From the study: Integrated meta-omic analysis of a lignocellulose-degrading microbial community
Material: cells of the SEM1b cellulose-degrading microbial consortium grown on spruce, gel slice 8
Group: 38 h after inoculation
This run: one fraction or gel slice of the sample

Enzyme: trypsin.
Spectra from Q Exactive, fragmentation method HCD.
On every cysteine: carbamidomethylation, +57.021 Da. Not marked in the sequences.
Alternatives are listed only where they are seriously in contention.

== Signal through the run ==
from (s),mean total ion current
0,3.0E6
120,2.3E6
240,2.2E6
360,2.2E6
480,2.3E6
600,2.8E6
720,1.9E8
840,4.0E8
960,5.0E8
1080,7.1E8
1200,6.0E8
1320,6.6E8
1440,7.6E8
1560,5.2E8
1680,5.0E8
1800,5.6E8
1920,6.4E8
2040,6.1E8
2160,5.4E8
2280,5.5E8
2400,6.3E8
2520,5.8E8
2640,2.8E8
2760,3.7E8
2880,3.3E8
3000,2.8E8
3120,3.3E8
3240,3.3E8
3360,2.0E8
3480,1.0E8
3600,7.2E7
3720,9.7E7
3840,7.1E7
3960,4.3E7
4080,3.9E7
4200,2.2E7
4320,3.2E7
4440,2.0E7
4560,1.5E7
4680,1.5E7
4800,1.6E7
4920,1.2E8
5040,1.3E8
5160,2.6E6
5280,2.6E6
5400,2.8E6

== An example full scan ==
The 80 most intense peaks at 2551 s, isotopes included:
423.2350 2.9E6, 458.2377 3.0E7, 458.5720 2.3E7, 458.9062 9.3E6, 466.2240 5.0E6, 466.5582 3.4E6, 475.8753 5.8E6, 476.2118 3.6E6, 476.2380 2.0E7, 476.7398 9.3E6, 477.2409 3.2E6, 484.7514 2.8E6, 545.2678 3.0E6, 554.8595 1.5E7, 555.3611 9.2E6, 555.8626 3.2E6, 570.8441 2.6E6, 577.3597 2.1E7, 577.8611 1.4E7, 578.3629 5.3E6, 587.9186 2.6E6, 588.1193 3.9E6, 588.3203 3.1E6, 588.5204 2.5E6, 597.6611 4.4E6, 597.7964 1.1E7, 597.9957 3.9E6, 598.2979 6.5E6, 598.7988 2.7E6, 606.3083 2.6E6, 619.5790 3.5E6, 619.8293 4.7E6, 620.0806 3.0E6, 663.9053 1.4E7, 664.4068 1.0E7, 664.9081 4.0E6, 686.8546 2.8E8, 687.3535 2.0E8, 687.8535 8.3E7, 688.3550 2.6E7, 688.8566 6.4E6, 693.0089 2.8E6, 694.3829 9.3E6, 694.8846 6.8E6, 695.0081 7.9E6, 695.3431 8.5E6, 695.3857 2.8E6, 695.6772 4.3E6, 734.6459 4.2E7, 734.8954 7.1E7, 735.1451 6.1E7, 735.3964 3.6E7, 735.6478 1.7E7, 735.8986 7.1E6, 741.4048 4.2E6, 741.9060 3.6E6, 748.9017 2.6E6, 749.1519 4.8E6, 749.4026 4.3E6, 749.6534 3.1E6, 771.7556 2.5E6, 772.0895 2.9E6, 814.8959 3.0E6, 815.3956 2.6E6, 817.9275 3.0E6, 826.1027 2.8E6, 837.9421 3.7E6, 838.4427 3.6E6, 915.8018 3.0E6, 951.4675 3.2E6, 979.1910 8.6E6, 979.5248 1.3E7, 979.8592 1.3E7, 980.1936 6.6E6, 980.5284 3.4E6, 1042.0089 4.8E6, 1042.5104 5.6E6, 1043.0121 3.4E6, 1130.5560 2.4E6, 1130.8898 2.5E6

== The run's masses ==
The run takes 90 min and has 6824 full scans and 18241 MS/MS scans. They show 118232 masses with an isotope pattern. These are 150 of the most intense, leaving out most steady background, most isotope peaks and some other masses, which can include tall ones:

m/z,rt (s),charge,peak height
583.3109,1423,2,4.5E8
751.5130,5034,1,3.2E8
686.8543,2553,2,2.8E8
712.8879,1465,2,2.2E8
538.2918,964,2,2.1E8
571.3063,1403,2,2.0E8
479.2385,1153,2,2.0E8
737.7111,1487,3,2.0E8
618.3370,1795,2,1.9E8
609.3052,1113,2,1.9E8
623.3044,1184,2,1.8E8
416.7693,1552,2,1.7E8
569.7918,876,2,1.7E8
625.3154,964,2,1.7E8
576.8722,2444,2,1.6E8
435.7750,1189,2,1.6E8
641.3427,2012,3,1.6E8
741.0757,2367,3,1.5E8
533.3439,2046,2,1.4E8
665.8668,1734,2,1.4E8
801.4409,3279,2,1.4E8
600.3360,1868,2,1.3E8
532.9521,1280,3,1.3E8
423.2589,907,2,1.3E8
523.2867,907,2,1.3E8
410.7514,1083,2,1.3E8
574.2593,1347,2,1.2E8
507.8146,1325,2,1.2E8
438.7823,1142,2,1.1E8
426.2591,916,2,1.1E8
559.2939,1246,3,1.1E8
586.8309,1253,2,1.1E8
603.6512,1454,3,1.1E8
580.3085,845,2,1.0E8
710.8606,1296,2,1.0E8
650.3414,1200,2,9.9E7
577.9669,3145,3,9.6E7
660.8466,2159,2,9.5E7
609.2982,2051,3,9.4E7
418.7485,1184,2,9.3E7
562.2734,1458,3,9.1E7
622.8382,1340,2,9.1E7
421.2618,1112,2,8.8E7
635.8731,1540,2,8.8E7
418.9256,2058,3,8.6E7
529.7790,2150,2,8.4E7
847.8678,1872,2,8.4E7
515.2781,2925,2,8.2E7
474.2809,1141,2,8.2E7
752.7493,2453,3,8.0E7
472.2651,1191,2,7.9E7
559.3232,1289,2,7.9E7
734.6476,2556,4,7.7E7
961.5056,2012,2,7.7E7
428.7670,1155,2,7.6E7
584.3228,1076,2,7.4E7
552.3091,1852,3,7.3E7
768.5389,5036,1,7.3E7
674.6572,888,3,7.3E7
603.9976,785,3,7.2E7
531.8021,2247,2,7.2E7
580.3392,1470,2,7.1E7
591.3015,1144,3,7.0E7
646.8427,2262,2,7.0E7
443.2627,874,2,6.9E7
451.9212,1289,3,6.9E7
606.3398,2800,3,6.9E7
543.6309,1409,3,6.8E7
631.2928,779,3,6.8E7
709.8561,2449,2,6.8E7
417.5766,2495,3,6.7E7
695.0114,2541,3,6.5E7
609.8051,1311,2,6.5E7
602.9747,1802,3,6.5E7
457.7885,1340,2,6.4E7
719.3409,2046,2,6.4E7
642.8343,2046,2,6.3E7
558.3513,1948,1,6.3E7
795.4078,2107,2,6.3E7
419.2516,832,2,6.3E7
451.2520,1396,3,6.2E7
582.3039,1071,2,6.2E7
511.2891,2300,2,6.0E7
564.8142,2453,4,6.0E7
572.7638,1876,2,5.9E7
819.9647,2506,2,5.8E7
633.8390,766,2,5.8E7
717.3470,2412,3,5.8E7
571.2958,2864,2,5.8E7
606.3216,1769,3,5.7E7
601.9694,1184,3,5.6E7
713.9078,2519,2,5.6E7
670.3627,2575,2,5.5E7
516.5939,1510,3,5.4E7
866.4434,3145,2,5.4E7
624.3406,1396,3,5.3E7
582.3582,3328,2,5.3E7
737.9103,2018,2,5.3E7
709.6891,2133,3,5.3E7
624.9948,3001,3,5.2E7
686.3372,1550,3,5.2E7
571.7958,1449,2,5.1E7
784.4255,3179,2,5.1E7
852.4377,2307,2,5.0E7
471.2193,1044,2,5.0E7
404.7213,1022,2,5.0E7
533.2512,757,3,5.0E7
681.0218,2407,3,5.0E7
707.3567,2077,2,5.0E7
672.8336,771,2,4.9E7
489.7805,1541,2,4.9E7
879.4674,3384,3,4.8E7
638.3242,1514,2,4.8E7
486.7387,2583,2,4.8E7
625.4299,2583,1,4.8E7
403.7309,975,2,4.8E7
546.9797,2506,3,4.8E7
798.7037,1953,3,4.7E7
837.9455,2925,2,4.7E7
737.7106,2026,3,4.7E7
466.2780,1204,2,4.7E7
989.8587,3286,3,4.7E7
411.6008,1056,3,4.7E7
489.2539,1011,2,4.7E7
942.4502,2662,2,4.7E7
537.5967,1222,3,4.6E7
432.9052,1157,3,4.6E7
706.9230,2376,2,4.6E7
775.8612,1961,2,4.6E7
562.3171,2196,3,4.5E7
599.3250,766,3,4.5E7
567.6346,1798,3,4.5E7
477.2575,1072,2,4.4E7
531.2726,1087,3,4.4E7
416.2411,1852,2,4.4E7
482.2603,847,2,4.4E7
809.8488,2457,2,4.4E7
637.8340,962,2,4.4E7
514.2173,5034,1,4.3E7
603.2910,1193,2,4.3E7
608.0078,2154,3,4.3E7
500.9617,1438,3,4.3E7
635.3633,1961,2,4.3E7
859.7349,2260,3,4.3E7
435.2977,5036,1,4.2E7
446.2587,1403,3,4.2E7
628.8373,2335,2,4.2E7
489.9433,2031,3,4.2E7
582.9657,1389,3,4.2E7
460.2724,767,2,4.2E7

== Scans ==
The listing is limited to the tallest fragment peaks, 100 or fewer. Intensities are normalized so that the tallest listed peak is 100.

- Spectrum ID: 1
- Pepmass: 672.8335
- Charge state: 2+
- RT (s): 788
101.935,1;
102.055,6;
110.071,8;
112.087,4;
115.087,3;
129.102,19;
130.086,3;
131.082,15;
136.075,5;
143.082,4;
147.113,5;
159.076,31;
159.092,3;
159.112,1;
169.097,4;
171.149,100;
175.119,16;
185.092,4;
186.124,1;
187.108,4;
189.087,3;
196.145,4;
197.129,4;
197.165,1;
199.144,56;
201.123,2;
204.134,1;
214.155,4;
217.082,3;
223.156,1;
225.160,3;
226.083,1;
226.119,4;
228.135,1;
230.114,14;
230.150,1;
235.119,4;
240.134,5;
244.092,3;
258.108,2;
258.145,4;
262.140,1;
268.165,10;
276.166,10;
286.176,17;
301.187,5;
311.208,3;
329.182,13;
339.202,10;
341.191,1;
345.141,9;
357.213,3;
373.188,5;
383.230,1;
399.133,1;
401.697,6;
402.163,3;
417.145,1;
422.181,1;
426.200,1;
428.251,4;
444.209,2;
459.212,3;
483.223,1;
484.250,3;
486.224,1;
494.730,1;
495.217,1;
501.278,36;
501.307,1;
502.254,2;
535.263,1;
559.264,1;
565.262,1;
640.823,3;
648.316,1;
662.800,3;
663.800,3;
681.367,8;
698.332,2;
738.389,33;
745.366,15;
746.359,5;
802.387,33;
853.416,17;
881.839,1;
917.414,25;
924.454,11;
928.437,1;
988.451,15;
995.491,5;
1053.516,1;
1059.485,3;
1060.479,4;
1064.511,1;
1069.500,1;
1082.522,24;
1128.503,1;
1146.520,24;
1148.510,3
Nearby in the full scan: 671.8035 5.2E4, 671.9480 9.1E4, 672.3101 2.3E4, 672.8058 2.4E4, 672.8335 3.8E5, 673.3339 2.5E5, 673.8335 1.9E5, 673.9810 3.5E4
Ions assigned:
175.12,y1 +R
276.17,y2 +T
501.28,y4 +PQ
648.32,y5 +M(ox)
745.37,y6 +P
373.19,y6^2
802.39,y7 +G
401.70,y7^2
917.41,y8 +D
459.21,y8^2
988.45,y9 +A
494.73,y9^2
1059.49,y10 +A
1146.52,y11 +S
199.14,b2 +VV
286.18,b3 +S
357.21,b4 +A
428.25,b5 +A
1069.50,b11
484.25,y4-NH3
681.37,y6-CH4SO
738.39,y7-CH4SO
853.42,y8-CH4SO
924.45,y9-CH4SO
995.49,y10-CH4SO
1082.52,y11-CH4SO
1128.50,y11-H2O
268.17,b3-H2O
339.20,b4-H2O
171.15,a2
115.09,internal AA-CO
131.08,internal SA-CO
143.08,internal AA
159.08,internal SA
159.11,internal VS-CO
169.10,internal VS-H2O
187.11,internal VS
226.12,internal PQ
230.11,internal QT
240.13,internal VSA-H2O
244.09,internal ADG
258.11,internal AAD
258.15,internal VSA
329.18,internal VSAA
345.14,internal SAAD
417.15,internal DGPM(ox)
112.09,immonium R-NH3
Putative peptide: VVSAADGPM(ox)PQTR
Confidence in the match: very high, 99%

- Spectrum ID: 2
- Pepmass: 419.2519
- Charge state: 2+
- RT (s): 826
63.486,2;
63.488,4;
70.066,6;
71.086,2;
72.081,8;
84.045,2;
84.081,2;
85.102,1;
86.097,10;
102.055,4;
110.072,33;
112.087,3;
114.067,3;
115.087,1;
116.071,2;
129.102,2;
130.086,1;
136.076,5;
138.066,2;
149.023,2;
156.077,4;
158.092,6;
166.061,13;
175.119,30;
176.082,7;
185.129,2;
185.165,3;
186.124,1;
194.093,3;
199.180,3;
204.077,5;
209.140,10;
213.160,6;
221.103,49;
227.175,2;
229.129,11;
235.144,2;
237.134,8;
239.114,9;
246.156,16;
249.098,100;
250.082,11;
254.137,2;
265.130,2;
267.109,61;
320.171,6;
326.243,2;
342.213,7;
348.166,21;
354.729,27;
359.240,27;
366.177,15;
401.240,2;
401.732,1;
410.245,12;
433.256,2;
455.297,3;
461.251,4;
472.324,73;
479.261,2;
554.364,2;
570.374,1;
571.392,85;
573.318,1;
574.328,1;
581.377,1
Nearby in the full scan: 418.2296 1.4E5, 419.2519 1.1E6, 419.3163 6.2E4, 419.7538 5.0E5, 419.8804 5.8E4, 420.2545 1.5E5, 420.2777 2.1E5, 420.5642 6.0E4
Ions assigned:
175.12,y1 +R
246.16,y2 +A
359.24,y3 +L
472.32,y4 +L
571.39,y5 +V
354.73,y6^2 +H
267.11,b2 +EH
366.18,b3 +V
479.26,b4 +L
158.09,y1-NH3
229.13,y2-NH3
342.21,y3-NH3
455.30,y4-NH3
554.36,y5-NH3
249.10,b2-H2O
348.17,b3-H2O
461.25,b4-H2O
102.06,a1
239.11,a2
410.25,p-H2O^2
185.13,internal LA
185.17,internal VL-CO
199.18,internal LL-CO
209.14,internal HV-CO
213.16,internal VL
227.18,internal LL
237.13,internal HV
326.24,internal VLL
72.08,immonium V
84.05,immonium E-H2O
86.10,immonium L/I
110.07,immonium H
112.09,immonium R-NH3
Putative peptide: EHVLLAR
Confidence in the match: very high, 99%

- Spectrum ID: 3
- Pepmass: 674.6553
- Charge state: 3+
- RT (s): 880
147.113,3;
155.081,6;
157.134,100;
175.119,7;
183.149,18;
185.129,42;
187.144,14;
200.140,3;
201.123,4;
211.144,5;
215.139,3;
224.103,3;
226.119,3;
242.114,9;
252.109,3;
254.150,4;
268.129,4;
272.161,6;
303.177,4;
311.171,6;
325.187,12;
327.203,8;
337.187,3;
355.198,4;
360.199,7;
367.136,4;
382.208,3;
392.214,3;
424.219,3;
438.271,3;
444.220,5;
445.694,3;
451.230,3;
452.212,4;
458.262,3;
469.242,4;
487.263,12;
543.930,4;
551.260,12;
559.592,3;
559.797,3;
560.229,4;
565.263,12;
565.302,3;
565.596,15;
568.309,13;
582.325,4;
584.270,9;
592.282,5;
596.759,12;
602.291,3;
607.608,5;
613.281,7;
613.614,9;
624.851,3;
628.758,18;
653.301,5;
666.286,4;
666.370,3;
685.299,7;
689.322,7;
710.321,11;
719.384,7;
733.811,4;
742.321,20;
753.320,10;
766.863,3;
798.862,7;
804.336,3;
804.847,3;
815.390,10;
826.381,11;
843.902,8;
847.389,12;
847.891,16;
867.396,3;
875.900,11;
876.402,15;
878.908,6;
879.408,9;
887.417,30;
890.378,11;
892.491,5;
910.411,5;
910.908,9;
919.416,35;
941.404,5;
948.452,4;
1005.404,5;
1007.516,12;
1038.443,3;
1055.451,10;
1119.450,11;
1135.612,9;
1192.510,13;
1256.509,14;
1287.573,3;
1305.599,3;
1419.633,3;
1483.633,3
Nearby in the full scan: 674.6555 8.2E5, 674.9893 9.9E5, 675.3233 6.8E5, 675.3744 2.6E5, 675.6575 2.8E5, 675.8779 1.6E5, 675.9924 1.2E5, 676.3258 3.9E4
Ions assigned:
175.12,y1 +R
303.18,y3 +GA
551.26,y5 +TM(ox)
666.29,y6 +D
753.32,y7 +S
890.38,y8 +H
445.69,y8^2
1005.40,y9 +D
1119.45,y10 +N
560.23,y10^2
1256.51,y11 +H
628.76,y11^2
685.30,y12^2 +I
1483.63,y13 +N
742.32,y13^2
798.86,y14^2 +I
847.39,y15^2 +P
875.90,y16^2 +G
584.27,y16^3
919.42,y17^2 +S
613.28,y17^3
185.13,b2 +AL
272.16,b3 +S
487.26,y5-CH4SO
602.29,y6-CH4SO
689.32,y7-CH4SO
826.38,y8-CH4SO
941.40,y9-CH4SO
1055.45,y10-CH4SO
1192.51,y11-CH4SO
596.76,y11-CH4SO^2
1305.60,y12-CH4SO
653.30,y12-CH4SO^2
1419.63,y13-CH4SO
710.32,y13-CH4SO^2
733.81,y13-NH3^2
766.86,y14-CH4SO^2
815.39,y15-CH4SO^2
843.90,y16-CH4SO^2
887.42,y17-CH4SO^2
910.41,y17-H2O^2
910.91,y17-NH3^2
254.15,b3-H2O
311.17,b4-H2O
157.13,a2
155.08,internal GP
183.15,internal PI-CO
201.12,internal LS
211.14,internal PI
224.10,internal SGP-H2O
242.11,internal SGP
252.11,internal HN
325.19,internal PIN
355.20,internal LSGP
367.14,internal HND
382.21,internal GPIN
438.27,internal PINI
613.61,y17^3 13C
847.89,y15^2 13C
876.40,y16^2 13C
Putative peptide: ALSGPINIHNDHSDTM(ox)GAR
Confidence in the match: very high, 99%

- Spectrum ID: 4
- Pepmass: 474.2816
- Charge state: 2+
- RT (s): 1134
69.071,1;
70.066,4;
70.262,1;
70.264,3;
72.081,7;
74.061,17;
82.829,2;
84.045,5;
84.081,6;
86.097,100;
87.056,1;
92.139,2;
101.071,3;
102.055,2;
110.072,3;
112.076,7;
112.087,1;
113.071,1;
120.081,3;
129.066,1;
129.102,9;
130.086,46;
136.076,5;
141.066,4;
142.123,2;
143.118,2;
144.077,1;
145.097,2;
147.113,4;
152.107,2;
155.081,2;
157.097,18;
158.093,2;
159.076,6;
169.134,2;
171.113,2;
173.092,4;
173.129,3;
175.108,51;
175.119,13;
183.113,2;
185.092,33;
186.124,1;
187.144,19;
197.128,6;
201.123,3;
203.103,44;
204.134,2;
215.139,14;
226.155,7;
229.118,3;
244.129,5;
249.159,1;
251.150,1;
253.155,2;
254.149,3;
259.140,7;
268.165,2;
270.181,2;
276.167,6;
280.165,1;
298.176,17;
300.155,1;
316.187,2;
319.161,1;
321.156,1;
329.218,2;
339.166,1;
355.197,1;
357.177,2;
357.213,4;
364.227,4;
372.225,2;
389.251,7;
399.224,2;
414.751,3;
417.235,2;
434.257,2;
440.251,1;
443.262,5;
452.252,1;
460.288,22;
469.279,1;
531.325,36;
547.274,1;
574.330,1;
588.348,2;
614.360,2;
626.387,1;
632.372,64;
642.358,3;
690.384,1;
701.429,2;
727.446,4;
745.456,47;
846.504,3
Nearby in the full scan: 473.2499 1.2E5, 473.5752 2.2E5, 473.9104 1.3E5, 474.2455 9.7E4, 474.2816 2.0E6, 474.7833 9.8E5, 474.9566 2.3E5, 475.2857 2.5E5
Ions assigned:
175.12,y1 +R
276.17,y2 +T
389.25,y3 +I
460.29,y4 +A
531.33,y5 +A
632.37,y6 +T
745.46,y7 +L
846.50,y8 +T
203.10,b2 +TT
316.19,b3 +L
417.24,b4 +T
158.09,y1-NH3
259.14,y2-NH3
372.23,y3-NH3
443.26,y4-NH3
614.36,y6-H2O
727.45,y7-H2O
364.23,y7-H2O^2
414.75,y8-H2O^2
185.09,b2-H2O
298.18,b3-H2O
399.22,b4-H2O
74.06,a1
175.11,a2
145.10,internal TA-CO
155.08,internal TA-H2O
173.09,internal TA
187.14,internal TL-CO
197.13,internal TL-H2O
215.14,internal TL
244.13,internal TAA
357.21,internal LTAA
86.10,immonium L/I
112.09,immonium R-NH3
Putative peptide: TTLTAAITR
Confidence in the match: very high, 99%

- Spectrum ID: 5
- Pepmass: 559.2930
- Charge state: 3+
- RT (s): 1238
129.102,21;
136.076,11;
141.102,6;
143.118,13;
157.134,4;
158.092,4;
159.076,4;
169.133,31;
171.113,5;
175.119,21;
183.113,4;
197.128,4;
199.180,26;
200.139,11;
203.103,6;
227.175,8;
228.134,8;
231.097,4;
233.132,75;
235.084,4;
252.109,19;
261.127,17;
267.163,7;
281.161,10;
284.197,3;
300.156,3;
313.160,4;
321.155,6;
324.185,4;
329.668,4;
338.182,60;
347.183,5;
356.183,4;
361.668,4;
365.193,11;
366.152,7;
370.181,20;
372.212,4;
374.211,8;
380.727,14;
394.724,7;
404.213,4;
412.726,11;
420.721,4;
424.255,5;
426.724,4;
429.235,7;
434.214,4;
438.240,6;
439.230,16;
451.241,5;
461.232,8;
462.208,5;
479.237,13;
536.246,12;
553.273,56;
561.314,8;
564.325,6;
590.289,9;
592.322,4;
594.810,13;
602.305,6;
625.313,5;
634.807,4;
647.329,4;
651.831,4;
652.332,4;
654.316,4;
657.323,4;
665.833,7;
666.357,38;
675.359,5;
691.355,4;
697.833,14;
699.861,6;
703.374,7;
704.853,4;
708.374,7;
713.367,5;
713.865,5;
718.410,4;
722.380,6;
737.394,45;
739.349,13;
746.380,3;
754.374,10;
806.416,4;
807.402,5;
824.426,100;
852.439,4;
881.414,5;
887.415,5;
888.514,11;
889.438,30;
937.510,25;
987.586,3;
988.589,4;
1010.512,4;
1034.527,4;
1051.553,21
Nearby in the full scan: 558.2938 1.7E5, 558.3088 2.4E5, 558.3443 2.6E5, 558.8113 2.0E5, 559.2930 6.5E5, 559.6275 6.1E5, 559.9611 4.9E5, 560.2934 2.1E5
Ions assigned:
175.12,y1 +R
338.18,y2 +Y
439.23,y3 +T
553.27,y4 +N
666.36,y5 +L
737.39,y6 +A
824.43,y7 +S
937.51,y8 +I
1051.55,y9 +N
594.81,y10^2 +H
651.83,y11^2 +N
708.37,y12^2 +I
261.13,b2 +M(ox)I
374.21,b3 +I
625.31,b5 +NH
313.16,b5^2
739.35,b6 +N
370.18,b6^2
852.44,b7 +I
426.72,b7^2
1010.51,b9 +SA
158.09,y1-NH3
321.16,y2-NH3
536.25,y4-NH3
806.42,y7-H2O
807.40,y7-NH3
1034.53,y9-NH3
699.86,y12-NH3^2
197.13,b2-CH4SO
424.26,b4-CH4SO
561.31,b5-CH4SO
675.36,b6-CH4SO
361.67,b6-NH3^2
461.23,b8-H2O^2
233.13,a2
159.08,internal SA
199.18,internal II-CO
200.14,internal IN-CO
227.18,internal II
228.13,internal IN
252.11,internal NH
365.19,internal INH
366.15,internal NHN
479.24,internal INHN
136.08,immonium Y
652.33,y11^2 13C
Putative peptide: M(ox)IINHNISALNTYR
Confidence in the match: very high, 99%

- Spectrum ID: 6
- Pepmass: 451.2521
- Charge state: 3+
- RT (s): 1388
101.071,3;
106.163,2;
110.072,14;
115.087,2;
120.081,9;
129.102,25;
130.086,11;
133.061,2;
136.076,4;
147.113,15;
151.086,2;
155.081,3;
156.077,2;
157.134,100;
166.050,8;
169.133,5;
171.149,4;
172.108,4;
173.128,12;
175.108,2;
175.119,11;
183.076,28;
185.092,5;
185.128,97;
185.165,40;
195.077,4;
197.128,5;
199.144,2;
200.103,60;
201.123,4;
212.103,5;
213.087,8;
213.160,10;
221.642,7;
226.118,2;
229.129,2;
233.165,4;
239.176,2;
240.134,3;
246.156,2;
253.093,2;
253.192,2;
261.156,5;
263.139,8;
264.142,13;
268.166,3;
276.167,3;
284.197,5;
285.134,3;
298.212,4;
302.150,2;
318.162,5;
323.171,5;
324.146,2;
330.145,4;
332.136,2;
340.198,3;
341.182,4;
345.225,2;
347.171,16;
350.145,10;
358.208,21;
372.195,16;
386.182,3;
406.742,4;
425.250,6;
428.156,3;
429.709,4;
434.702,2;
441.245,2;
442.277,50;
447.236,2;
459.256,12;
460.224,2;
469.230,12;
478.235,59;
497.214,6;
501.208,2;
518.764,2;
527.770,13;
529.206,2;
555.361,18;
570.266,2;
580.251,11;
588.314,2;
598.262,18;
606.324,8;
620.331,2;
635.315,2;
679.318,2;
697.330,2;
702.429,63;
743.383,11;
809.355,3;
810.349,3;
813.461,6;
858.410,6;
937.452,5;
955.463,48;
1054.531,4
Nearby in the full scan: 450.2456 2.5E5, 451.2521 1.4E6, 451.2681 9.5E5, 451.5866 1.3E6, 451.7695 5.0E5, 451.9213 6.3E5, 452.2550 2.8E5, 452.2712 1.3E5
Ions assigned:
147.11,y1 +K
261.16,y2 +N
358.21,y3 +P
459.26,y4 +T
606.32,y5 +F
743.38,y6 +H
372.20,y6^2
858.41,y7 +D
429.71,y7^2
955.46,y8 +P
478.24,y8^2
1054.53,y9 +V
527.77,y9^2
185.13,b2 +IA
298.21,b3 +I
129.10,y1-H2O
130.09,y1-NH3
340.20,y3-H2O
341.18,y3-NH3
441.25,y4-H2O
588.31,y5-H2O
937.45,y8-H2O
469.23,y8-H2O^2
518.76,y9-H2O^2
157.13,a2
169.13,internal VP-CO
185.09,internal PD-CO
185.17,internal IV-CO
197.13,internal VP
212.10,internal PN
213.09,internal PD
213.16,internal IV
253.09,internal DH
284.20,internal AIV
285.13,internal HF
350.15,internal PDH
386.18,internal HFT
497.21,internal PDHF
501.21,internal DHFT
598.26,internal PDHFT
110.07,immonium H
120.08,immonium F
Putative peptide: IAIVPDHFTPNK
Confidence in the match: low, 50%
Alternatives: IALVPDHFTPNK - low, 50%

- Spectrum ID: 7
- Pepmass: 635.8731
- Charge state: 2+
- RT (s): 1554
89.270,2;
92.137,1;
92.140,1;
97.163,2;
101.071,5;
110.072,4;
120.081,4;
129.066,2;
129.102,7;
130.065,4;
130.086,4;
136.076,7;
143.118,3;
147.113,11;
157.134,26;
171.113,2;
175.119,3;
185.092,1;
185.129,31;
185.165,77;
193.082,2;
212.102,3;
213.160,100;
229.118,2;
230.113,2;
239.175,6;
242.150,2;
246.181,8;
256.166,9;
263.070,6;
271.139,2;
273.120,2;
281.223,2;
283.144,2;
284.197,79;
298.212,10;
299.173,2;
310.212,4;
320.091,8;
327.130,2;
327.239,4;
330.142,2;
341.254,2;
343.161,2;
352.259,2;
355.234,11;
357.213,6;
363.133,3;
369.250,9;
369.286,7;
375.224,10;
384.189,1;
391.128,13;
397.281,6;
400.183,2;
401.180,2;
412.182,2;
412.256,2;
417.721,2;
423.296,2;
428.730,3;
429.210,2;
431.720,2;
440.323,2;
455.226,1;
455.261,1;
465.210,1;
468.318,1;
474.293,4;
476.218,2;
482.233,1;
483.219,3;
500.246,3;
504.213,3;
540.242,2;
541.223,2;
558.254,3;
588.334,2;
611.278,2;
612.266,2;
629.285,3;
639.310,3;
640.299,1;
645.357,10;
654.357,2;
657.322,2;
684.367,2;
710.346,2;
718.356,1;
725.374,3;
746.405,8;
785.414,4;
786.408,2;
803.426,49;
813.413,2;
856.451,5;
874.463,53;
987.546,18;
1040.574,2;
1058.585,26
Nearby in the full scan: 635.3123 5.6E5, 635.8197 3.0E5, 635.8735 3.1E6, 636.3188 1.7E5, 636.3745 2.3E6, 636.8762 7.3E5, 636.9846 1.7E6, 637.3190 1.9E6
Ions assigned:
147.11,y1 +K
246.18,y2 +V
375.22,y3 +E
474.29,y4 +V
588.33,y5 +N
645.36,y6 +G
746.41,y7 +T
803.43,y8 +G
874.46,y9 +A
987.55,y10 +L
1058.59,y11 +A
213.16,b2 +VL
284.20,b3 +A
397.28,b4 +L
468.32,b5 +A
129.10,y1-H2O
130.09,y1-NH3
357.21,y3-H2O
785.41,y8-H2O
856.45,y9-H2O
428.73,y9-H2O^2
1040.57,y11-H2O
185.17,a2
369.29,a4
440.32,a5
101.07,internal AG-CO
129.07,internal AG
157.13,internal LA-CO
185.13,internal LA
212.10,internal AGT-H2O
229.12,internal VE
230.11,internal AGT
242.15,internal LAG
256.17,internal ALA
271.14,internal GNV
273.12,internal TGN
298.21,internal LAL
330.14,internal GTGN
343.16,internal NVE
369.25,internal LALA
400.18,internal GNVE
Putative peptide: VLALAGTGNVEVK
Confidence in the match: very high, 99%

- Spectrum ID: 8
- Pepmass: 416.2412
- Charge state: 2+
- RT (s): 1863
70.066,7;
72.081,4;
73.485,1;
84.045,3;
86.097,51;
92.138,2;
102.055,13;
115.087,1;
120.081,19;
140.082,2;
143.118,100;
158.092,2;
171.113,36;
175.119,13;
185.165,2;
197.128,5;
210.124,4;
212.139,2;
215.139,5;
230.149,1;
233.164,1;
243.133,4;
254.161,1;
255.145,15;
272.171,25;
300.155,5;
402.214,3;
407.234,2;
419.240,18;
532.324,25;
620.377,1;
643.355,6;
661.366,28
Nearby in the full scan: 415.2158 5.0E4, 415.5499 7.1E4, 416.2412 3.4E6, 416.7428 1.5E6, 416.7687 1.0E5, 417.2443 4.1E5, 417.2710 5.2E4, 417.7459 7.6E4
Ions assigned:
175.12,y1 +R
272.17,y2 +P
419.24,y3 +F
532.32,y4 +L
661.37,y5 +E
171.11,b2 +GL
300.16,b3 +E
158.09,y1-NH3
254.16,y2-H2O
255.15,y2-NH3
402.21,y3-NH3
643.36,y5-H2O
143.12,a2
407.23,p-H2O^2
215.14,internal LE-CO
243.13,internal LE
70.07,immonium P
84.05,immonium E-H2O
86.10,immonium L/I
102.06,immonium E
120.08,immonium F
Putative peptide: GLELFPR
Confidence in the match: very high, 98%

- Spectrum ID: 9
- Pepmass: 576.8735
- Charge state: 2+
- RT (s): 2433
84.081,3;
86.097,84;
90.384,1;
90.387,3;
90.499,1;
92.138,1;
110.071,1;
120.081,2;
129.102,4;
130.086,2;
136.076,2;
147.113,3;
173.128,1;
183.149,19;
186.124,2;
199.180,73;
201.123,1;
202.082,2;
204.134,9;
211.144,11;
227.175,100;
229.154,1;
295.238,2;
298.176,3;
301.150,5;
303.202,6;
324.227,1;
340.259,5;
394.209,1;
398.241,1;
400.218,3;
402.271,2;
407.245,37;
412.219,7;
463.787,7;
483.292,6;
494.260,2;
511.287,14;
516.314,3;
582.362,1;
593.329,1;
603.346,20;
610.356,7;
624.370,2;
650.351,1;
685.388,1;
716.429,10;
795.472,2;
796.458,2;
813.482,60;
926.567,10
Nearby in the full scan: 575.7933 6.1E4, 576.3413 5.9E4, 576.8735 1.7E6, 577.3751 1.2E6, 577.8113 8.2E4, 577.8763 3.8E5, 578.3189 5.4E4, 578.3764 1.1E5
Ions assigned:
147.11,y1 +K
204.13,y2 +G
303.20,y3 +V
402.27,y4 +V
516.31,y5 +N
603.35,y6 +S
716.43,y7 +I
813.48,y8 +P
407.25,y8^2
926.57,y9 +L
463.79,y9^2
227.18,b2 +LL
340.26,b3 +L
129.10,y1-H2O
130.09,y1-NH3
186.12,y2-H2O
795.47,y8-H2O
796.46,y8-NH3
398.24,y8-H2O^2
199.18,a2
173.13,internal IS-CO
183.15,internal LP-CO
201.12,internal IS
202.08,internal SN
211.14,internal LP
298.18,internal PIS
301.15,internal SNV
324.23,internal LLP
400.22,internal SNVV
412.22,internal PISN
511.29,internal PISNV
610.36,internal PISNVV
84.08,immonium K-NH3
86.10,immonium L/I
Putative peptide: LLLPISNVVGK
Confidence in the match: very high, 99%

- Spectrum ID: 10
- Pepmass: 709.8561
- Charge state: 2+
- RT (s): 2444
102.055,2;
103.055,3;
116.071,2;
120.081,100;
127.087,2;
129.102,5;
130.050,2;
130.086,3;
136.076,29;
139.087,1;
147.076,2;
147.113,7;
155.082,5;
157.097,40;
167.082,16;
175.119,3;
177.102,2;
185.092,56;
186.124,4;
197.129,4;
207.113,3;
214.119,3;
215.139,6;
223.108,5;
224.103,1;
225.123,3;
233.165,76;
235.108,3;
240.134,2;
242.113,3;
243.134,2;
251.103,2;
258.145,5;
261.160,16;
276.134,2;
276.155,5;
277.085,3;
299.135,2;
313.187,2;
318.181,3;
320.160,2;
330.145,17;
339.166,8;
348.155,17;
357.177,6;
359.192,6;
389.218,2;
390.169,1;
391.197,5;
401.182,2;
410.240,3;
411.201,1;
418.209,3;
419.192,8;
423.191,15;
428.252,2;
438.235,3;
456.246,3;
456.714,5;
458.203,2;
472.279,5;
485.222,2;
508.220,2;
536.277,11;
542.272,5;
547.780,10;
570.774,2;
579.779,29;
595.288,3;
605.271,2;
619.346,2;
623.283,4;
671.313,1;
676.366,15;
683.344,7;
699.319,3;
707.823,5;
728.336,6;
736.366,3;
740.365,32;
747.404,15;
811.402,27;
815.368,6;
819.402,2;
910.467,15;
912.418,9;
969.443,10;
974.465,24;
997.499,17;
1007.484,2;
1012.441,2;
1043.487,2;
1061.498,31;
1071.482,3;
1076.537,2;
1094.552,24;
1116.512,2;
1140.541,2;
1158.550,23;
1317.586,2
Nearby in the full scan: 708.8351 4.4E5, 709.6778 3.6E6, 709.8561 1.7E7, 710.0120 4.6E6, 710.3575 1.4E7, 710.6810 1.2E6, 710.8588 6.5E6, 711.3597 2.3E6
Ions assigned:
147.11,y1 +K
276.16,y2 +E
423.19,y3 +M(ox)
536.28,y4 +L
683.34,y5 +F
740.37,y6 +G
811.40,y7 +A
974.47,y8 +Y
1061.50,y9 +S
1158.55,y10 +P
579.78,y10^2
261.16,b2 +FL
736.37,b7
129.10,y1-H2O
130.09,y1-NH3
258.15,y2-H2O
359.19,y3-CH4SO
472.28,y4-CH4SO
619.35,y5-CH4SO
676.37,y6-CH4SO
747.40,y7-CH4SO
910.47,y8-CH4SO
997.50,y9-CH4SO
1043.49,y9-H2O
1094.55,y10-CH4SO
1140.54,y10-H2O
547.78,y10-CH4SO^2
570.77,y10-H2O^2
233.17,a2
157.10,internal PS-CO
167.08,internal PS-H2O
185.09,internal PS
207.11,internal YA-CO
223.11,internal SY-CO
235.11,internal YA
251.10,internal SY
276.13,internal AGF
277.09,internal M(ox)E
318.18,internal GFL
330.15,internal PSY-H2O
348.16,internal PSY
389.22,internal AGFL
390.17,internal LM(ox)E
419.19,internal PSYA
623.28,internal PSYAGF
102.06,immonium E
120.08,immonium F
136.08,immonium Y
Putative peptide: FLPSYAGFLM(ox)EK
Confidence in the match: very high, 99%

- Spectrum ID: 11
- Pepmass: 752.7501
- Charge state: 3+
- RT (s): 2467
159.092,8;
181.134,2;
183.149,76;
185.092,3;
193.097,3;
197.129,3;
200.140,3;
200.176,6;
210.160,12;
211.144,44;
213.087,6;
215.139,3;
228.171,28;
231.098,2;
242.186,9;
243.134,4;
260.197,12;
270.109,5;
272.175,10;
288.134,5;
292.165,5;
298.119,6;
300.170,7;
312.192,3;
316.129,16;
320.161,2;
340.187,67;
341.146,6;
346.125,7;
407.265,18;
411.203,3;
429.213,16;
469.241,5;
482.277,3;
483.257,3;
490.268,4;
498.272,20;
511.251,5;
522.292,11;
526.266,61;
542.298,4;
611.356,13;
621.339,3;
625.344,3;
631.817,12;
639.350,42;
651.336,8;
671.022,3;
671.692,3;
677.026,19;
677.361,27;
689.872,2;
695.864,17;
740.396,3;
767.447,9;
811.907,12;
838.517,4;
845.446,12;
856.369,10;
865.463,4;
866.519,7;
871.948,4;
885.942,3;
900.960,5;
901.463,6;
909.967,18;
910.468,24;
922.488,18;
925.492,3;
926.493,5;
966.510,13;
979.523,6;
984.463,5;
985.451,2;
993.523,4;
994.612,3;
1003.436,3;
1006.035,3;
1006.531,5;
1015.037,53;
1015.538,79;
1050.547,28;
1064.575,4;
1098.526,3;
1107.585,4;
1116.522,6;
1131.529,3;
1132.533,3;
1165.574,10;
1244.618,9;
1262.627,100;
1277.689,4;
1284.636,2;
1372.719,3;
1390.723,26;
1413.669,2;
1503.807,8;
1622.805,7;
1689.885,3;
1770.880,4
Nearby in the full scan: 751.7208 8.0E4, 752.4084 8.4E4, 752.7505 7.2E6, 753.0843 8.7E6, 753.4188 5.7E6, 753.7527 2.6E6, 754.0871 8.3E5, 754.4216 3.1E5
Ions assigned:
260.20,y2 +IK
407.27,y3 +F
522.29,y4 +D
651.34,y5 +E
865.46,y7 +LT
922.49,y8 +G
993.52,y9 +A
1050.55,y10 +G
1165.57,y11 +D
1262.63,y12 +P
631.82,y12^2
1390.72,y13 +K
695.86,y13^2
1503.81,y14 +I
1689.89,y15 +W
845.45,y15^2
909.97,y16^2 +E
966.51,y17^2 +L
1015.04,y18^2 +P
677.03,y18^3
1064.58,y19^2 +V
228.17,b2 +KV
866.52,b7
994.61,b8 +K
925.49,b17^2
242.19,y2-H2O
1244.62,y12-H2O
1372.72,y13-H2O
900.96,y16-H2O^2
901.46,y16-NH3^2
1006.04,y18-H2O^2
1006.53,y18-NH3^2
210.16,b2-H2O
211.14,b2-NH3
200.18,a2
838.52,a7
185.09,internal PD-CO
197.13,internal VP
213.09,internal PD
215.14,internal LT
231.10,internal TE
243.13,internal LE
270.11,internal PDG
272.18,internal WI-CO
288.13,internal EW-CO
298.12,internal EW-H2O
300.17,internal WI
316.13,internal EW
340.19,internal PLE
341.15,internal PDGA
346.13,internal TED
411.20,internal LEW-H2O
429.21,internal LEW
511.25,internal PDGAGL
526.27,internal PLEW
542.30,internal LEWI
639.35,internal PLEWI
767.45,internal PLEWIK
159.09,immonium W
677.36,y18^3 13C
910.47,y16^2 13C
1015.54,y18^2 13C
Putative peptide: KVPLEWIKPDGAGLTEDFIK
Confidence in the match: very high, 99%

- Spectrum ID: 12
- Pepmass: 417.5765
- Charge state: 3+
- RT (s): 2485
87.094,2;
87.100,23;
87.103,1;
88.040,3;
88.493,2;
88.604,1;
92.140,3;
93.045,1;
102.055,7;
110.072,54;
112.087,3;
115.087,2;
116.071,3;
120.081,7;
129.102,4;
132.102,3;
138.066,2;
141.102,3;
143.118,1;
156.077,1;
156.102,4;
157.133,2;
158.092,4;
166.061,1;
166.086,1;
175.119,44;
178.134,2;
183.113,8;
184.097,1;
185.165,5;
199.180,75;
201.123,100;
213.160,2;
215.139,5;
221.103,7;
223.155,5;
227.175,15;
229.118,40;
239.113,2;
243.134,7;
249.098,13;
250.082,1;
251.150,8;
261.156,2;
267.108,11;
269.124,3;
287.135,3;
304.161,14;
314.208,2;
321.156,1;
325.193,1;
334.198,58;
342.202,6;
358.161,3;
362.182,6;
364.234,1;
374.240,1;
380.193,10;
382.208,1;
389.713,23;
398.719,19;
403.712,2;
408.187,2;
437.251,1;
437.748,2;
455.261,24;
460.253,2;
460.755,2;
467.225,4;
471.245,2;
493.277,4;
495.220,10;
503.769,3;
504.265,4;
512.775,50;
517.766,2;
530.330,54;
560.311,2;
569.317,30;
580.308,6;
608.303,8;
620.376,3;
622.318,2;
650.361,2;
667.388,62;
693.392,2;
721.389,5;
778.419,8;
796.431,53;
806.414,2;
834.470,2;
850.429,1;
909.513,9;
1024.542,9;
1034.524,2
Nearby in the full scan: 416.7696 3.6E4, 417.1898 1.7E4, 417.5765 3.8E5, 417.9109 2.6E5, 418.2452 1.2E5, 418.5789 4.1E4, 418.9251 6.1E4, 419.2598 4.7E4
Ions assigned:
175.12,y1 +R
304.16,y2 +E
530.33,y4 +LL
667.39,y5 +H
334.20,y5^2
796.43,y6 +E
398.72,y6^2
909.51,y7 +I
455.26,y7^2
1024.54,y8 +D
512.78,y8^2
569.32,y9^2 +L
227.18,b2 +IL
342.20,b3 +D
721.39,b6 +IEH
834.47,b7 +L
158.09,y1-NH3
287.14,y2-NH3
650.36,y5-NH3
325.19,y5-H2O^2
778.42,y6-H2O
389.71,y6-H2O^2
503.77,y8-H2O^2
504.27,y8-NH3^2
560.31,y9-H2O^2
199.18,a2
314.21,a3
693.39,a6
201.12,internal LD-CO
215.14,internal IE-CO
223.16,internal HL-CO
229.12,internal LD
239.11,internal EH-CO
243.13,internal IE
249.10,internal EH-H2O
251.15,internal HL
267.11,internal EH
358.16,internal DIE
362.18,internal IEH-H2O
364.23,internal HLL
380.19,internal IEH
471.25,internal LDIE
493.28,internal IEHL
495.22,internal DIEH
88.04,immonium D
102.06,immonium E
110.07,immonium H
112.09,immonium R-NH3
Putative peptide: ILDIEHLLER
Confidence in the match: very high, 99%

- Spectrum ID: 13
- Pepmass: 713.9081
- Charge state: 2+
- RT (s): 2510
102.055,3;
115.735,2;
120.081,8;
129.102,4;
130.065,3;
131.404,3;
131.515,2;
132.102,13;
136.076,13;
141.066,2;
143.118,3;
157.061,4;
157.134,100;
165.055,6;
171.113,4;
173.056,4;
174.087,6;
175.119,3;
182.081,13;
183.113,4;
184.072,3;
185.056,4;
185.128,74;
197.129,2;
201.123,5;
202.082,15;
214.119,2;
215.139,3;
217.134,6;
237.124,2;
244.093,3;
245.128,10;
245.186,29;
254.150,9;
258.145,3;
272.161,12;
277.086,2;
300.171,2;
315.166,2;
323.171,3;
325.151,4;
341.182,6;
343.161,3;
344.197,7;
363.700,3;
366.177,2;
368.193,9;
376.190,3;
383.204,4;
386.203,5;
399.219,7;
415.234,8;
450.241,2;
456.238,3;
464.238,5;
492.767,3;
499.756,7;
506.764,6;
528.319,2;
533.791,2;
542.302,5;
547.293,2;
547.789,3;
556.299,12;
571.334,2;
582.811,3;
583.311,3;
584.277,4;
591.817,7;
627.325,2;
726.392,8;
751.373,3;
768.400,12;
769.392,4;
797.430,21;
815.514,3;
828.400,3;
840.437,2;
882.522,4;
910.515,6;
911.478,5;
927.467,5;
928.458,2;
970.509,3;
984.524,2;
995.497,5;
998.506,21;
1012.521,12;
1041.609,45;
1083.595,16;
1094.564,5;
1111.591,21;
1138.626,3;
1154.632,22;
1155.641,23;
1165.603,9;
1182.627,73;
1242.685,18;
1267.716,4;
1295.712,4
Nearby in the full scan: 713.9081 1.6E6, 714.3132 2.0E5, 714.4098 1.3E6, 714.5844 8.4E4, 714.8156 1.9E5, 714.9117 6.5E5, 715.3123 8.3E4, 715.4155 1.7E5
Ions assigned:
132.10,y1 +L
245.19,y2 +I
815.51,y7
1041.61,y9 +PE
1242.69,y11 +SN
185.13,b2 +AL
272.16,b3 +S
386.20,b4 +N
768.40,b7 +PER
1012.52,b9 +PF
506.76,b9^2
1111.59,b10 +V
556.30,b10^2
1182.63,b11 +A
591.82,b11^2
1295.71,b12 +I
1138.63,y10-NH3
254.15,b3-H2O
368.19,b4-H2O
751.37,b7-NH3
376.19,b7-NH3^2
995.50,b9-NH3
1094.56,b10-NH3
547.29,b10-H2O^2
547.79,b10-NH3^2
1165.60,b11-NH3
582.81,b11-H2O^2
157.13,a2
984.52,a9
1083.60,a10
1154.63,a11
1267.72,a12
143.12,internal VA-CO
171.11,internal VA
174.09,internal SN-CO
183.11,internal LS-H2O
184.07,internal SN-H2O
201.12,internal LS
202.08,internal SN
217.13,internal PF-CO
245.13,internal PF
315.17,internal LSN
344.20,internal PFV
383.20,internal PER
415.23,internal PFVA
528.32,internal PFVAI
627.33,internal PERPF
726.39,internal PERPFV
102.06,immonium E
120.08,immonium F
583.31,b11-H2O^2 13C
1155.64,a11 13C
Putative peptide: ALSNPERPFVAIL
Confidence in the match: very high, 99%

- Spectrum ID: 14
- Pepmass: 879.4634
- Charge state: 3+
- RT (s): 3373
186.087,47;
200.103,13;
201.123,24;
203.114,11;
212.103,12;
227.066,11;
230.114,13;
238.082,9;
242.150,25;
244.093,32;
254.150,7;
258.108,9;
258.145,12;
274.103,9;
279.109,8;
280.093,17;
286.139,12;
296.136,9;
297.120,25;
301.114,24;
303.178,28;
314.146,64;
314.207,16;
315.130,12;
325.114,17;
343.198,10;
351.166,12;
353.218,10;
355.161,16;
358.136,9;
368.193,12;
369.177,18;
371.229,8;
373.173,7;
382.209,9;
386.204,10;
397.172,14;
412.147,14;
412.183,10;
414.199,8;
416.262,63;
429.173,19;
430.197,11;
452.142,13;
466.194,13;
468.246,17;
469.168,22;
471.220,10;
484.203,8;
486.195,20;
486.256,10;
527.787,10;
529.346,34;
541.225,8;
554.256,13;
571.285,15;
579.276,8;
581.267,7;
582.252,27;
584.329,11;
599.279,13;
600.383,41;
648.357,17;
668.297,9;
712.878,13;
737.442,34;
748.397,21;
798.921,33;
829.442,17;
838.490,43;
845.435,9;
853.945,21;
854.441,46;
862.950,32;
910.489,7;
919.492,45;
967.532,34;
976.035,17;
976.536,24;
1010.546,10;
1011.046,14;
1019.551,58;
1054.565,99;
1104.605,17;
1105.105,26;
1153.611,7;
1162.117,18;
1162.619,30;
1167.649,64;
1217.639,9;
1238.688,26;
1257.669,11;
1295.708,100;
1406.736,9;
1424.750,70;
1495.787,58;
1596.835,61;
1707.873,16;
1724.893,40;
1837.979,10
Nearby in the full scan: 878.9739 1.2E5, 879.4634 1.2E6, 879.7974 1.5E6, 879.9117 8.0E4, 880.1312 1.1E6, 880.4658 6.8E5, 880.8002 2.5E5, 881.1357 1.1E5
Ions assigned:
303.18,y2 +QR
416.26,y3 +L
529.35,y4 +I
600.38,y5 +A
737.44,y6 +H
838.49,y7 +T
967.53,y8 +E
1054.57,y9 +S
527.79,y9^2
1167.65,y10 +L
584.33,y10^2
1238.69,y11 +A
1295.71,y12 +G
648.36,y12^2
1424.75,y13 +E
712.88,y13^2
1495.79,y14 +A
748.40,y14^2
1596.84,y15 +T
798.92,y15^2
1724.89,y16 +Q
862.95,y16^2
1837.98,y17 +I
919.49,y17^2
976.04,y18^2 +L
1019.55,y19^2 +S
1104.61,y21^2 +GI
1162.12,y22^2 +D
186.09,b2 +NA
314.15,b3 +Q
429.17,b4 +D
486.20,b5 +G
599.28,b6 +I
1406.74,y13-H2O
1707.87,y16-NH3
853.95,y16-H2O^2
854.44,y16-NH3^2
910.49,y17-H2O^2
1010.55,y19-H2O^2
1011.05,y19-NH3^2
1153.61,y22-NH3^2
1217.64,y23-NH3^2
296.14,b3-H2O
297.12,b3-NH3
412.15,b4-NH3
469.17,b5-NH3
581.27,b6-H2O
582.25,b6-NH3
668.30,b7-H2O
571.29,a6
200.10,internal AQ
201.12,internal IS
212.10,internal QT-H2O
230.11,internal QT
242.15,internal IQ
244.09,internal QD
258.11,internal AEG
258.15,internal GIS
286.14,internal DGI
301.11,internal QDG
314.21,internal ISL
315.13,internal AQD
343.20,internal IQT
371.23,internal GISL
373.17,internal DGIS
414.20,internal QDGI
430.20,internal QTAE
976.54,y18^2 13C
1105.11,y21^2 13C
1162.62,y22^2 13C
Putative peptide: NAQDGISLIQTAEGALSETHAILQR
Confidence in the match: moderate, 75%
Alternatives: other - very low, 25%

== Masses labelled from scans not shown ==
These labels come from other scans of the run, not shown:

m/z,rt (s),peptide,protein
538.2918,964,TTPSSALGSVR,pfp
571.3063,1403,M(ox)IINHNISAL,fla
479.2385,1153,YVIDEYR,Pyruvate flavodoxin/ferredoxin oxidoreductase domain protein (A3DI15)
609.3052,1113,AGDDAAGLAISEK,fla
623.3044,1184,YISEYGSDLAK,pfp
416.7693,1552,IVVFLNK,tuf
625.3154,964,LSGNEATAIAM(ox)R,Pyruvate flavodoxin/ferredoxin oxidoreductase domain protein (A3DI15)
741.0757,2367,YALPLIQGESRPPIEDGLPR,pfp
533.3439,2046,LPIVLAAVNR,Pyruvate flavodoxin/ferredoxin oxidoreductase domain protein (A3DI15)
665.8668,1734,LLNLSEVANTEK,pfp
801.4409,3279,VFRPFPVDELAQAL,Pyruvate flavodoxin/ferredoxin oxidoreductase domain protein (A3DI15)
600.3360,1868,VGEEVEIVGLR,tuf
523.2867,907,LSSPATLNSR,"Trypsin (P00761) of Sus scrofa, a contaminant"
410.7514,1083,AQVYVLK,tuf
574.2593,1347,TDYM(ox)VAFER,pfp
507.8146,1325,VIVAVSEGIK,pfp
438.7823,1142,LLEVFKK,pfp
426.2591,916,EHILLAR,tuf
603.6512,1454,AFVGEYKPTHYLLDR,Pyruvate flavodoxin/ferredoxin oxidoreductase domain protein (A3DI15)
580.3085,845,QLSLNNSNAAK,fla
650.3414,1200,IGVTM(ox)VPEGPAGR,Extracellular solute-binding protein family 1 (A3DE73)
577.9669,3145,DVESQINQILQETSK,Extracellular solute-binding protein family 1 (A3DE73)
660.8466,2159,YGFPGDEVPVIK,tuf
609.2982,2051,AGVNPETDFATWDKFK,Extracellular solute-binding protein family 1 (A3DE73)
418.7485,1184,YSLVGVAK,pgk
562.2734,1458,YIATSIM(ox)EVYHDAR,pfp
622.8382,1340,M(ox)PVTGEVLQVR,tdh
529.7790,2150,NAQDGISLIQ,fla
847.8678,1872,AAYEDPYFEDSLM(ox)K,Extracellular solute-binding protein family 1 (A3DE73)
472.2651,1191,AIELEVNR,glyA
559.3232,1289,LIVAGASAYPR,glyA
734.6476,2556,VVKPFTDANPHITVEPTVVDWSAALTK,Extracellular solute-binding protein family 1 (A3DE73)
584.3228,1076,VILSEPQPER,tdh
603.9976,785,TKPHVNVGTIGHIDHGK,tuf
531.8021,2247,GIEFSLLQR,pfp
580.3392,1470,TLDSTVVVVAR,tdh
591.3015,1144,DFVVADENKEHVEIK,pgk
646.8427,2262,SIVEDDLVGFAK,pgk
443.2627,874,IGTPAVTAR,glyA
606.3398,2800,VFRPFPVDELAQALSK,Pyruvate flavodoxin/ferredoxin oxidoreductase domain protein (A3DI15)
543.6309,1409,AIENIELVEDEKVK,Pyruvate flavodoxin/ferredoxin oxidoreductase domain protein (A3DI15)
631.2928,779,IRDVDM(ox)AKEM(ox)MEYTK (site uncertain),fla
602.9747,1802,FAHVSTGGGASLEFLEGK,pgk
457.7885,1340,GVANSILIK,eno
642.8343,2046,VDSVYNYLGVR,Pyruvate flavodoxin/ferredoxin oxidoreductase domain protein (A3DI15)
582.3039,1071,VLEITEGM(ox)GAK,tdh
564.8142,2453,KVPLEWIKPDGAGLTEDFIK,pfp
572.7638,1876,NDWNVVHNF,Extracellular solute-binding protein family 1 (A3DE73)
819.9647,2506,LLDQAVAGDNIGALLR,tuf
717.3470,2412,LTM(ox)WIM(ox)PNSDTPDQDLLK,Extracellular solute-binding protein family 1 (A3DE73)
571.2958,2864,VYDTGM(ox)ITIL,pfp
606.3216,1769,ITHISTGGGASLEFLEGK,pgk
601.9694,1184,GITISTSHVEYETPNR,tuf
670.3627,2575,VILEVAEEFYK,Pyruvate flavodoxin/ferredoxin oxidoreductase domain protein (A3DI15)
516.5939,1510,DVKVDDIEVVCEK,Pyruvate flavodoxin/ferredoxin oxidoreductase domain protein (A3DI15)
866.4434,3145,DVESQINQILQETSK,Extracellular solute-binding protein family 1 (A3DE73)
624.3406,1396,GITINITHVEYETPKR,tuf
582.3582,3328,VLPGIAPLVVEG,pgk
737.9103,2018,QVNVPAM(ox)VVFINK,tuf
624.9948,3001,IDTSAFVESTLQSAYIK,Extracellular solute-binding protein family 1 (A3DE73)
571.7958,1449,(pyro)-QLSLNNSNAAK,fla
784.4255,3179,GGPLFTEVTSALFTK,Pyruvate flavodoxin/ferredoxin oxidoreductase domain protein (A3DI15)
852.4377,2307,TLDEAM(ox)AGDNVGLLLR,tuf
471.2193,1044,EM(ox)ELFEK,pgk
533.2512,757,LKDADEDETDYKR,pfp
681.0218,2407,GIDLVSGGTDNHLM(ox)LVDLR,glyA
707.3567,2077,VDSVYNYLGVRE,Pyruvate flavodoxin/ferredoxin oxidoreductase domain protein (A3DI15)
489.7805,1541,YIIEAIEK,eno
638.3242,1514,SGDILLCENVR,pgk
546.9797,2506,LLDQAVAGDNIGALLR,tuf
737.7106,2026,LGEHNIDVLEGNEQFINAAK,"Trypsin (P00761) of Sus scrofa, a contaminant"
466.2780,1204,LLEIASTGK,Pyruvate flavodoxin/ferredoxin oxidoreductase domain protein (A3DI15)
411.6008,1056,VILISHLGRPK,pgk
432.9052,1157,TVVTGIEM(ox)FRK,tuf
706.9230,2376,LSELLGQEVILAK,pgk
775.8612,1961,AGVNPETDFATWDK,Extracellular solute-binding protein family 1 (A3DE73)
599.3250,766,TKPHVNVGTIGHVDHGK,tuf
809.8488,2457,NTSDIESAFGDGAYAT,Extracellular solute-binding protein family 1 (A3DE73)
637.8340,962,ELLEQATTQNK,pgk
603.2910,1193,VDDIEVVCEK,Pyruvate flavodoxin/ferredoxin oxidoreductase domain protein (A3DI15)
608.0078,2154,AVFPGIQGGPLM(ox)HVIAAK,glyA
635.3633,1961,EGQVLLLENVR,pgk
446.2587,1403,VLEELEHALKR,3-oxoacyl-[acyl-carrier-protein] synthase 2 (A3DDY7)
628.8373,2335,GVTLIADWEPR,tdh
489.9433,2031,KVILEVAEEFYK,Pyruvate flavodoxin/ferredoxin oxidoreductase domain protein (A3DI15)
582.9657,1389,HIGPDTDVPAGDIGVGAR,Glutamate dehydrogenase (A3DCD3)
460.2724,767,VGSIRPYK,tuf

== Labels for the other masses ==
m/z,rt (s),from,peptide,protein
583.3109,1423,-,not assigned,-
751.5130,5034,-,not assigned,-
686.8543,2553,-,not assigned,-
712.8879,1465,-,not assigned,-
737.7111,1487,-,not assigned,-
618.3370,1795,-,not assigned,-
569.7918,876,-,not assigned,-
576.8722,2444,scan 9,LLLPISNVVGK,pgk
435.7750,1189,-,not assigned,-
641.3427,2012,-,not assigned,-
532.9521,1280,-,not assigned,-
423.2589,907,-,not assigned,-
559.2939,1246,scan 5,M(ox)IINHNISALNTYR,fla
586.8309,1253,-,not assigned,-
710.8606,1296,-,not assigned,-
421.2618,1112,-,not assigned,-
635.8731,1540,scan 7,VLALAGTGNVEVK,tuf
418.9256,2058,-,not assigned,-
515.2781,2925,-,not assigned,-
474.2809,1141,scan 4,TTLTAAITR,tufA
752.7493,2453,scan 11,KVPLEWIKPDGAGLTEDFIK,pfp
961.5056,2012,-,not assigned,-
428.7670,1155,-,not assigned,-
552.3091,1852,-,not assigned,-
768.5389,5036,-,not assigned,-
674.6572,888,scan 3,ALSGPINIHNDHSDTM(ox)GAR,Pyruvate flavodoxin/ferredoxin oxidoreductase domain protein (A3DI15)
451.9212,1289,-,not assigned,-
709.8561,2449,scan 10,FLPSYAGFLM(ox)EK,pgk
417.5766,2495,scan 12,ILDIEHLLER,ABC transporter related protein (A3DGK4)
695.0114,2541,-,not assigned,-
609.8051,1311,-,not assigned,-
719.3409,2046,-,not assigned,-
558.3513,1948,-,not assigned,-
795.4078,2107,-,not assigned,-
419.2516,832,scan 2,EHVLLAR,tuf
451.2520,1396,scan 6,IAIVPDHFTPNK (I or L uncertain),leuC
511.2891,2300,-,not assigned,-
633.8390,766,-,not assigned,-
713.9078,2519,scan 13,ALSNPERPFVAIL,pgk
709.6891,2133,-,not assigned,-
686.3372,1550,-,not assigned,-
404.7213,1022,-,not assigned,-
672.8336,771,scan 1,VVSAADGPM(ox)PQTR,tuf
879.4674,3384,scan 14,NAQDGISLIQTAEGALSETHAILQR (uncertain),-
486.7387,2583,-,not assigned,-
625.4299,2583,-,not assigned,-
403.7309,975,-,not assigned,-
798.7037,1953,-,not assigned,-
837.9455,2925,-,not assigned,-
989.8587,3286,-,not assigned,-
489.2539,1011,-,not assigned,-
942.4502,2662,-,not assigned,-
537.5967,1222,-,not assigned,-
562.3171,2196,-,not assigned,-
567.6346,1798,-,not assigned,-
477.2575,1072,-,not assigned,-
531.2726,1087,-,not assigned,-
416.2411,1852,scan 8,GLELFPR,D-3-phosphoglycerate dehydrogenase (A3DJV2)
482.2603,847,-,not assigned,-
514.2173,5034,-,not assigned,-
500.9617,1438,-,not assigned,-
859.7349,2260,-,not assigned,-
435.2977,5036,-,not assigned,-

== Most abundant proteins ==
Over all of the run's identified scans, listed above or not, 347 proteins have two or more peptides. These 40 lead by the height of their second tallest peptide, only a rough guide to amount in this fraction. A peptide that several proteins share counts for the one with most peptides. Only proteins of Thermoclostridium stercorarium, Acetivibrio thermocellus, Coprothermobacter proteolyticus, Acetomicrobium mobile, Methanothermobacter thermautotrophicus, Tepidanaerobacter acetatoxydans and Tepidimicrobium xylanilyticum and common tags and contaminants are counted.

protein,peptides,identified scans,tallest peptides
"Flagellin (fla, L7VMT1, Thermoclostridium stercorarium)",23,74,2.0E8 1.9E8 1.1E8
"Pyrophosphate--fructose 6-phosphate 1-phosphotransferase (pfp, A3DCA6, Acetivibrio thermocellus)",78,224,2.1E8 1.8E8 1.5E8
"Pyruvate flavodoxin/ferredoxin oxidoreductase domain protein (Cthe_2392, A3DI15, Acetivibrio thermocellus)",63,209,2.0E8 1.7E8 1.4E8
"Elongation factor Tu (tuf, B5Y989, Coprothermobacter proteolyticus)",50,178,1.3E8 1.3E8 9.5E7
"Trypsin (P00761, Sus scrofa), a common contaminant",8,29,4.0E8 1.3E8 4.7E7
"Elongation factor Tu (tuf, A3DJ00, Acetivibrio thermocellus)",28,85,1.7E8 1.1E8 5.8E7
"Extracellular solute-binding protein family 1 (Cthe_1020, A3DE73, Acetivibrio thermocellus)",67,236,1.1E8 9.9E7 9.6E7
"Phosphoglycerate kinase (pgk, L7VTZ3, Thermoclostridium stercorarium)",22,54,1.6E8 9.5E7 4.6E7
"Elongation factor Tu (tuf, L7VVM9, Thermoclostridium stercorarium)",21,47,1.0E8 8.8E7 4.5E7
"Serine hydroxymethyltransferase (glyA, A3DEB1, Acetivibrio thermocellus)",34,95,7.9E7 7.9E7 6.9E7
"L-threonine 3-dehydrogenase Tdh (tdh, L7VMY8, Thermoclostridium stercorarium)",28,61,9.1E7 7.4E7 7.3E7
"Phosphoglycerate kinase (pgk, B5Y8I0, Coprothermobacter proteolyticus)",49,198,9.3E7 7.0E7 7.0E7
"Phosphoglycerate kinase (pgk, A3DBQ0, Acetivibrio thermocellus)",25,45,5.7E7 5.6E7 2.6E7
"Glutamate dehydrogenase (Cthe_0374, A3DCD3, Acetivibrio thermocellus)",34,97,4.6E7 4.2E7 4.1E7
"D-3-phosphoglycerate dehydrogenase (Cthe_3035, A3DJV2, Acetivibrio thermocellus)",25,51,4.4E7 4.0E7 3.6E7
"Enolase (eno, F4LQU7, Tepidanaerobacter acetatoxydans)",14,32,4.9E7 3.8E7 2.5E7
"3-isopropylmalate dehydratase large subunit (leuC, A3DHI4, Acetivibrio thermocellus)",43,103,6.2E7 3.7E7 3.6E7
"3-oxoacyl-[acyl-carrier-protein] synthase 2 (Cthe_0932, A3DDY7, Acetivibrio thermocellus)",48,85,4.2E7 3.5E7 2.7E7
"Xylose isomerase (xylA2, L7VN56, Thermoclostridium stercorarium)",26,40,3.9E7 3.4E7 3.3E7
"Elongation factor Tu (tuf, A0A1H3D2Z4, Tepidimicrobium xylanilyticum)",10,16,5.6E7 3.2E7 2.0E7
"ABC transporter related protein (Cthe_1862, A3DGK4, Acetivibrio thermocellus)",25,55,6.7E7 2.9E7 2.1E7
"Beta-lactamase domain protein (Cthe_1485, A3DFI5, Acetivibrio thermocellus)",34,80,2.9E7 2.7E7 2.2E7
"Methyl-coenzyme M reductase I subunit beta (mcrB, O27236, Methanothermobacter thermautotrophicus)",44,80,2.8E7 2.6E7 2.4E7
"2-aminoadipate transaminase (SAMN05660923_02478, A0A1H3CEZ7, Tepidimicrobium xylanilyticum)",6,9,3.5E7 2.5E7 2.3E7
"Isocitrate dehydrogenase [NADP] (Cthe_0285, A3DC45, Acetivibrio thermocellus)",29,51,3.3E7 2.3E7 1.4E7
"Pyrophosphate--fructose 6-phosphate 1-phosphotransferase (pfp, L7VQ55, Thermoclostridium stercorarium)",8,16,2.6E7 2.2E7 1.6E7
"Phosphoglycerate kinase (pgk, F4LQV0, Tepidanaerobacter acetatoxydans)",8,10,2.2E7 2.2E7 1.4E7
"Enolase (eno, A3DBQ5, Acetivibrio thermocellus)",49,85,6.4E7 2.0E7 1.7E7
"Aminotransferase (COPRO5265_1194, B5Y9Q5, Coprothermobacter proteolyticus)",38,55,1.9E7 1.6E7 1.1E7
"Fe-S oxidoreductase (COPRO5265_1239, B5Y9U8, Coprothermobacter proteolyticus)",32,55,2.2E7 1.6E7 1.5E7
"Acetate kinase (ackA, L7VPA4, Thermoclostridium stercorarium)",10,21,2.0E7 1.6E7 4.4E6
"FAD-dependent pyridine nucleotide-disulfide oxidoreductase (TEPIRE1_1469, F4LUX7, Tepidanaerobacter acetatoxydans)",11,20,2.1E7 1.6E7 9.6E6
"Elongation factor Tu (tufA, F4LRF2, Tepidanaerobacter acetatoxydans)",9,20,8.2E7 1.6E7 6.5E6
"8-amino-7-oxononanoate synthase (COPRO5265_1289, B5Y9Z4, Coprothermobacter proteolyticus)",37,59,1.7E7 1.5E7 1.5E7
"Cys/Met metabolism pyridoxal-phosphate-dependent protein (Cthe_2799, A3DJ69, Acetivibrio thermocellus)",26,42,3.6E7 1.5E7 1.1E7
"Glucose-6-phosphate isomerase (pgi, A3DBX9, Acetivibrio thermocellus)",28,34,1.9E7 1.5E7 1.1E7
"Malic protein NAD-binding protein (Cthe_0344, A3DCA3, Acetivibrio thermocellus)",27,47,2.4E7 1.4E7 1.4E7
"DUF1911 domain-containing protein (Cthe_1196, A3DEP9, Acetivibrio thermocellus)",44,65,1.6E7 1.3E7 8.8E6
"Argininosuccinate synthase (argG, A3DBU1, Acetivibrio thermocellus)",32,52,2.0E7 1.3E7 1.2E7
"3-isopropylmalate dehydratase large subunit (leuC, L7VPK0, Thermoclostridium stercorarium)",16,29,2.5E7 1.3E7 1.3E7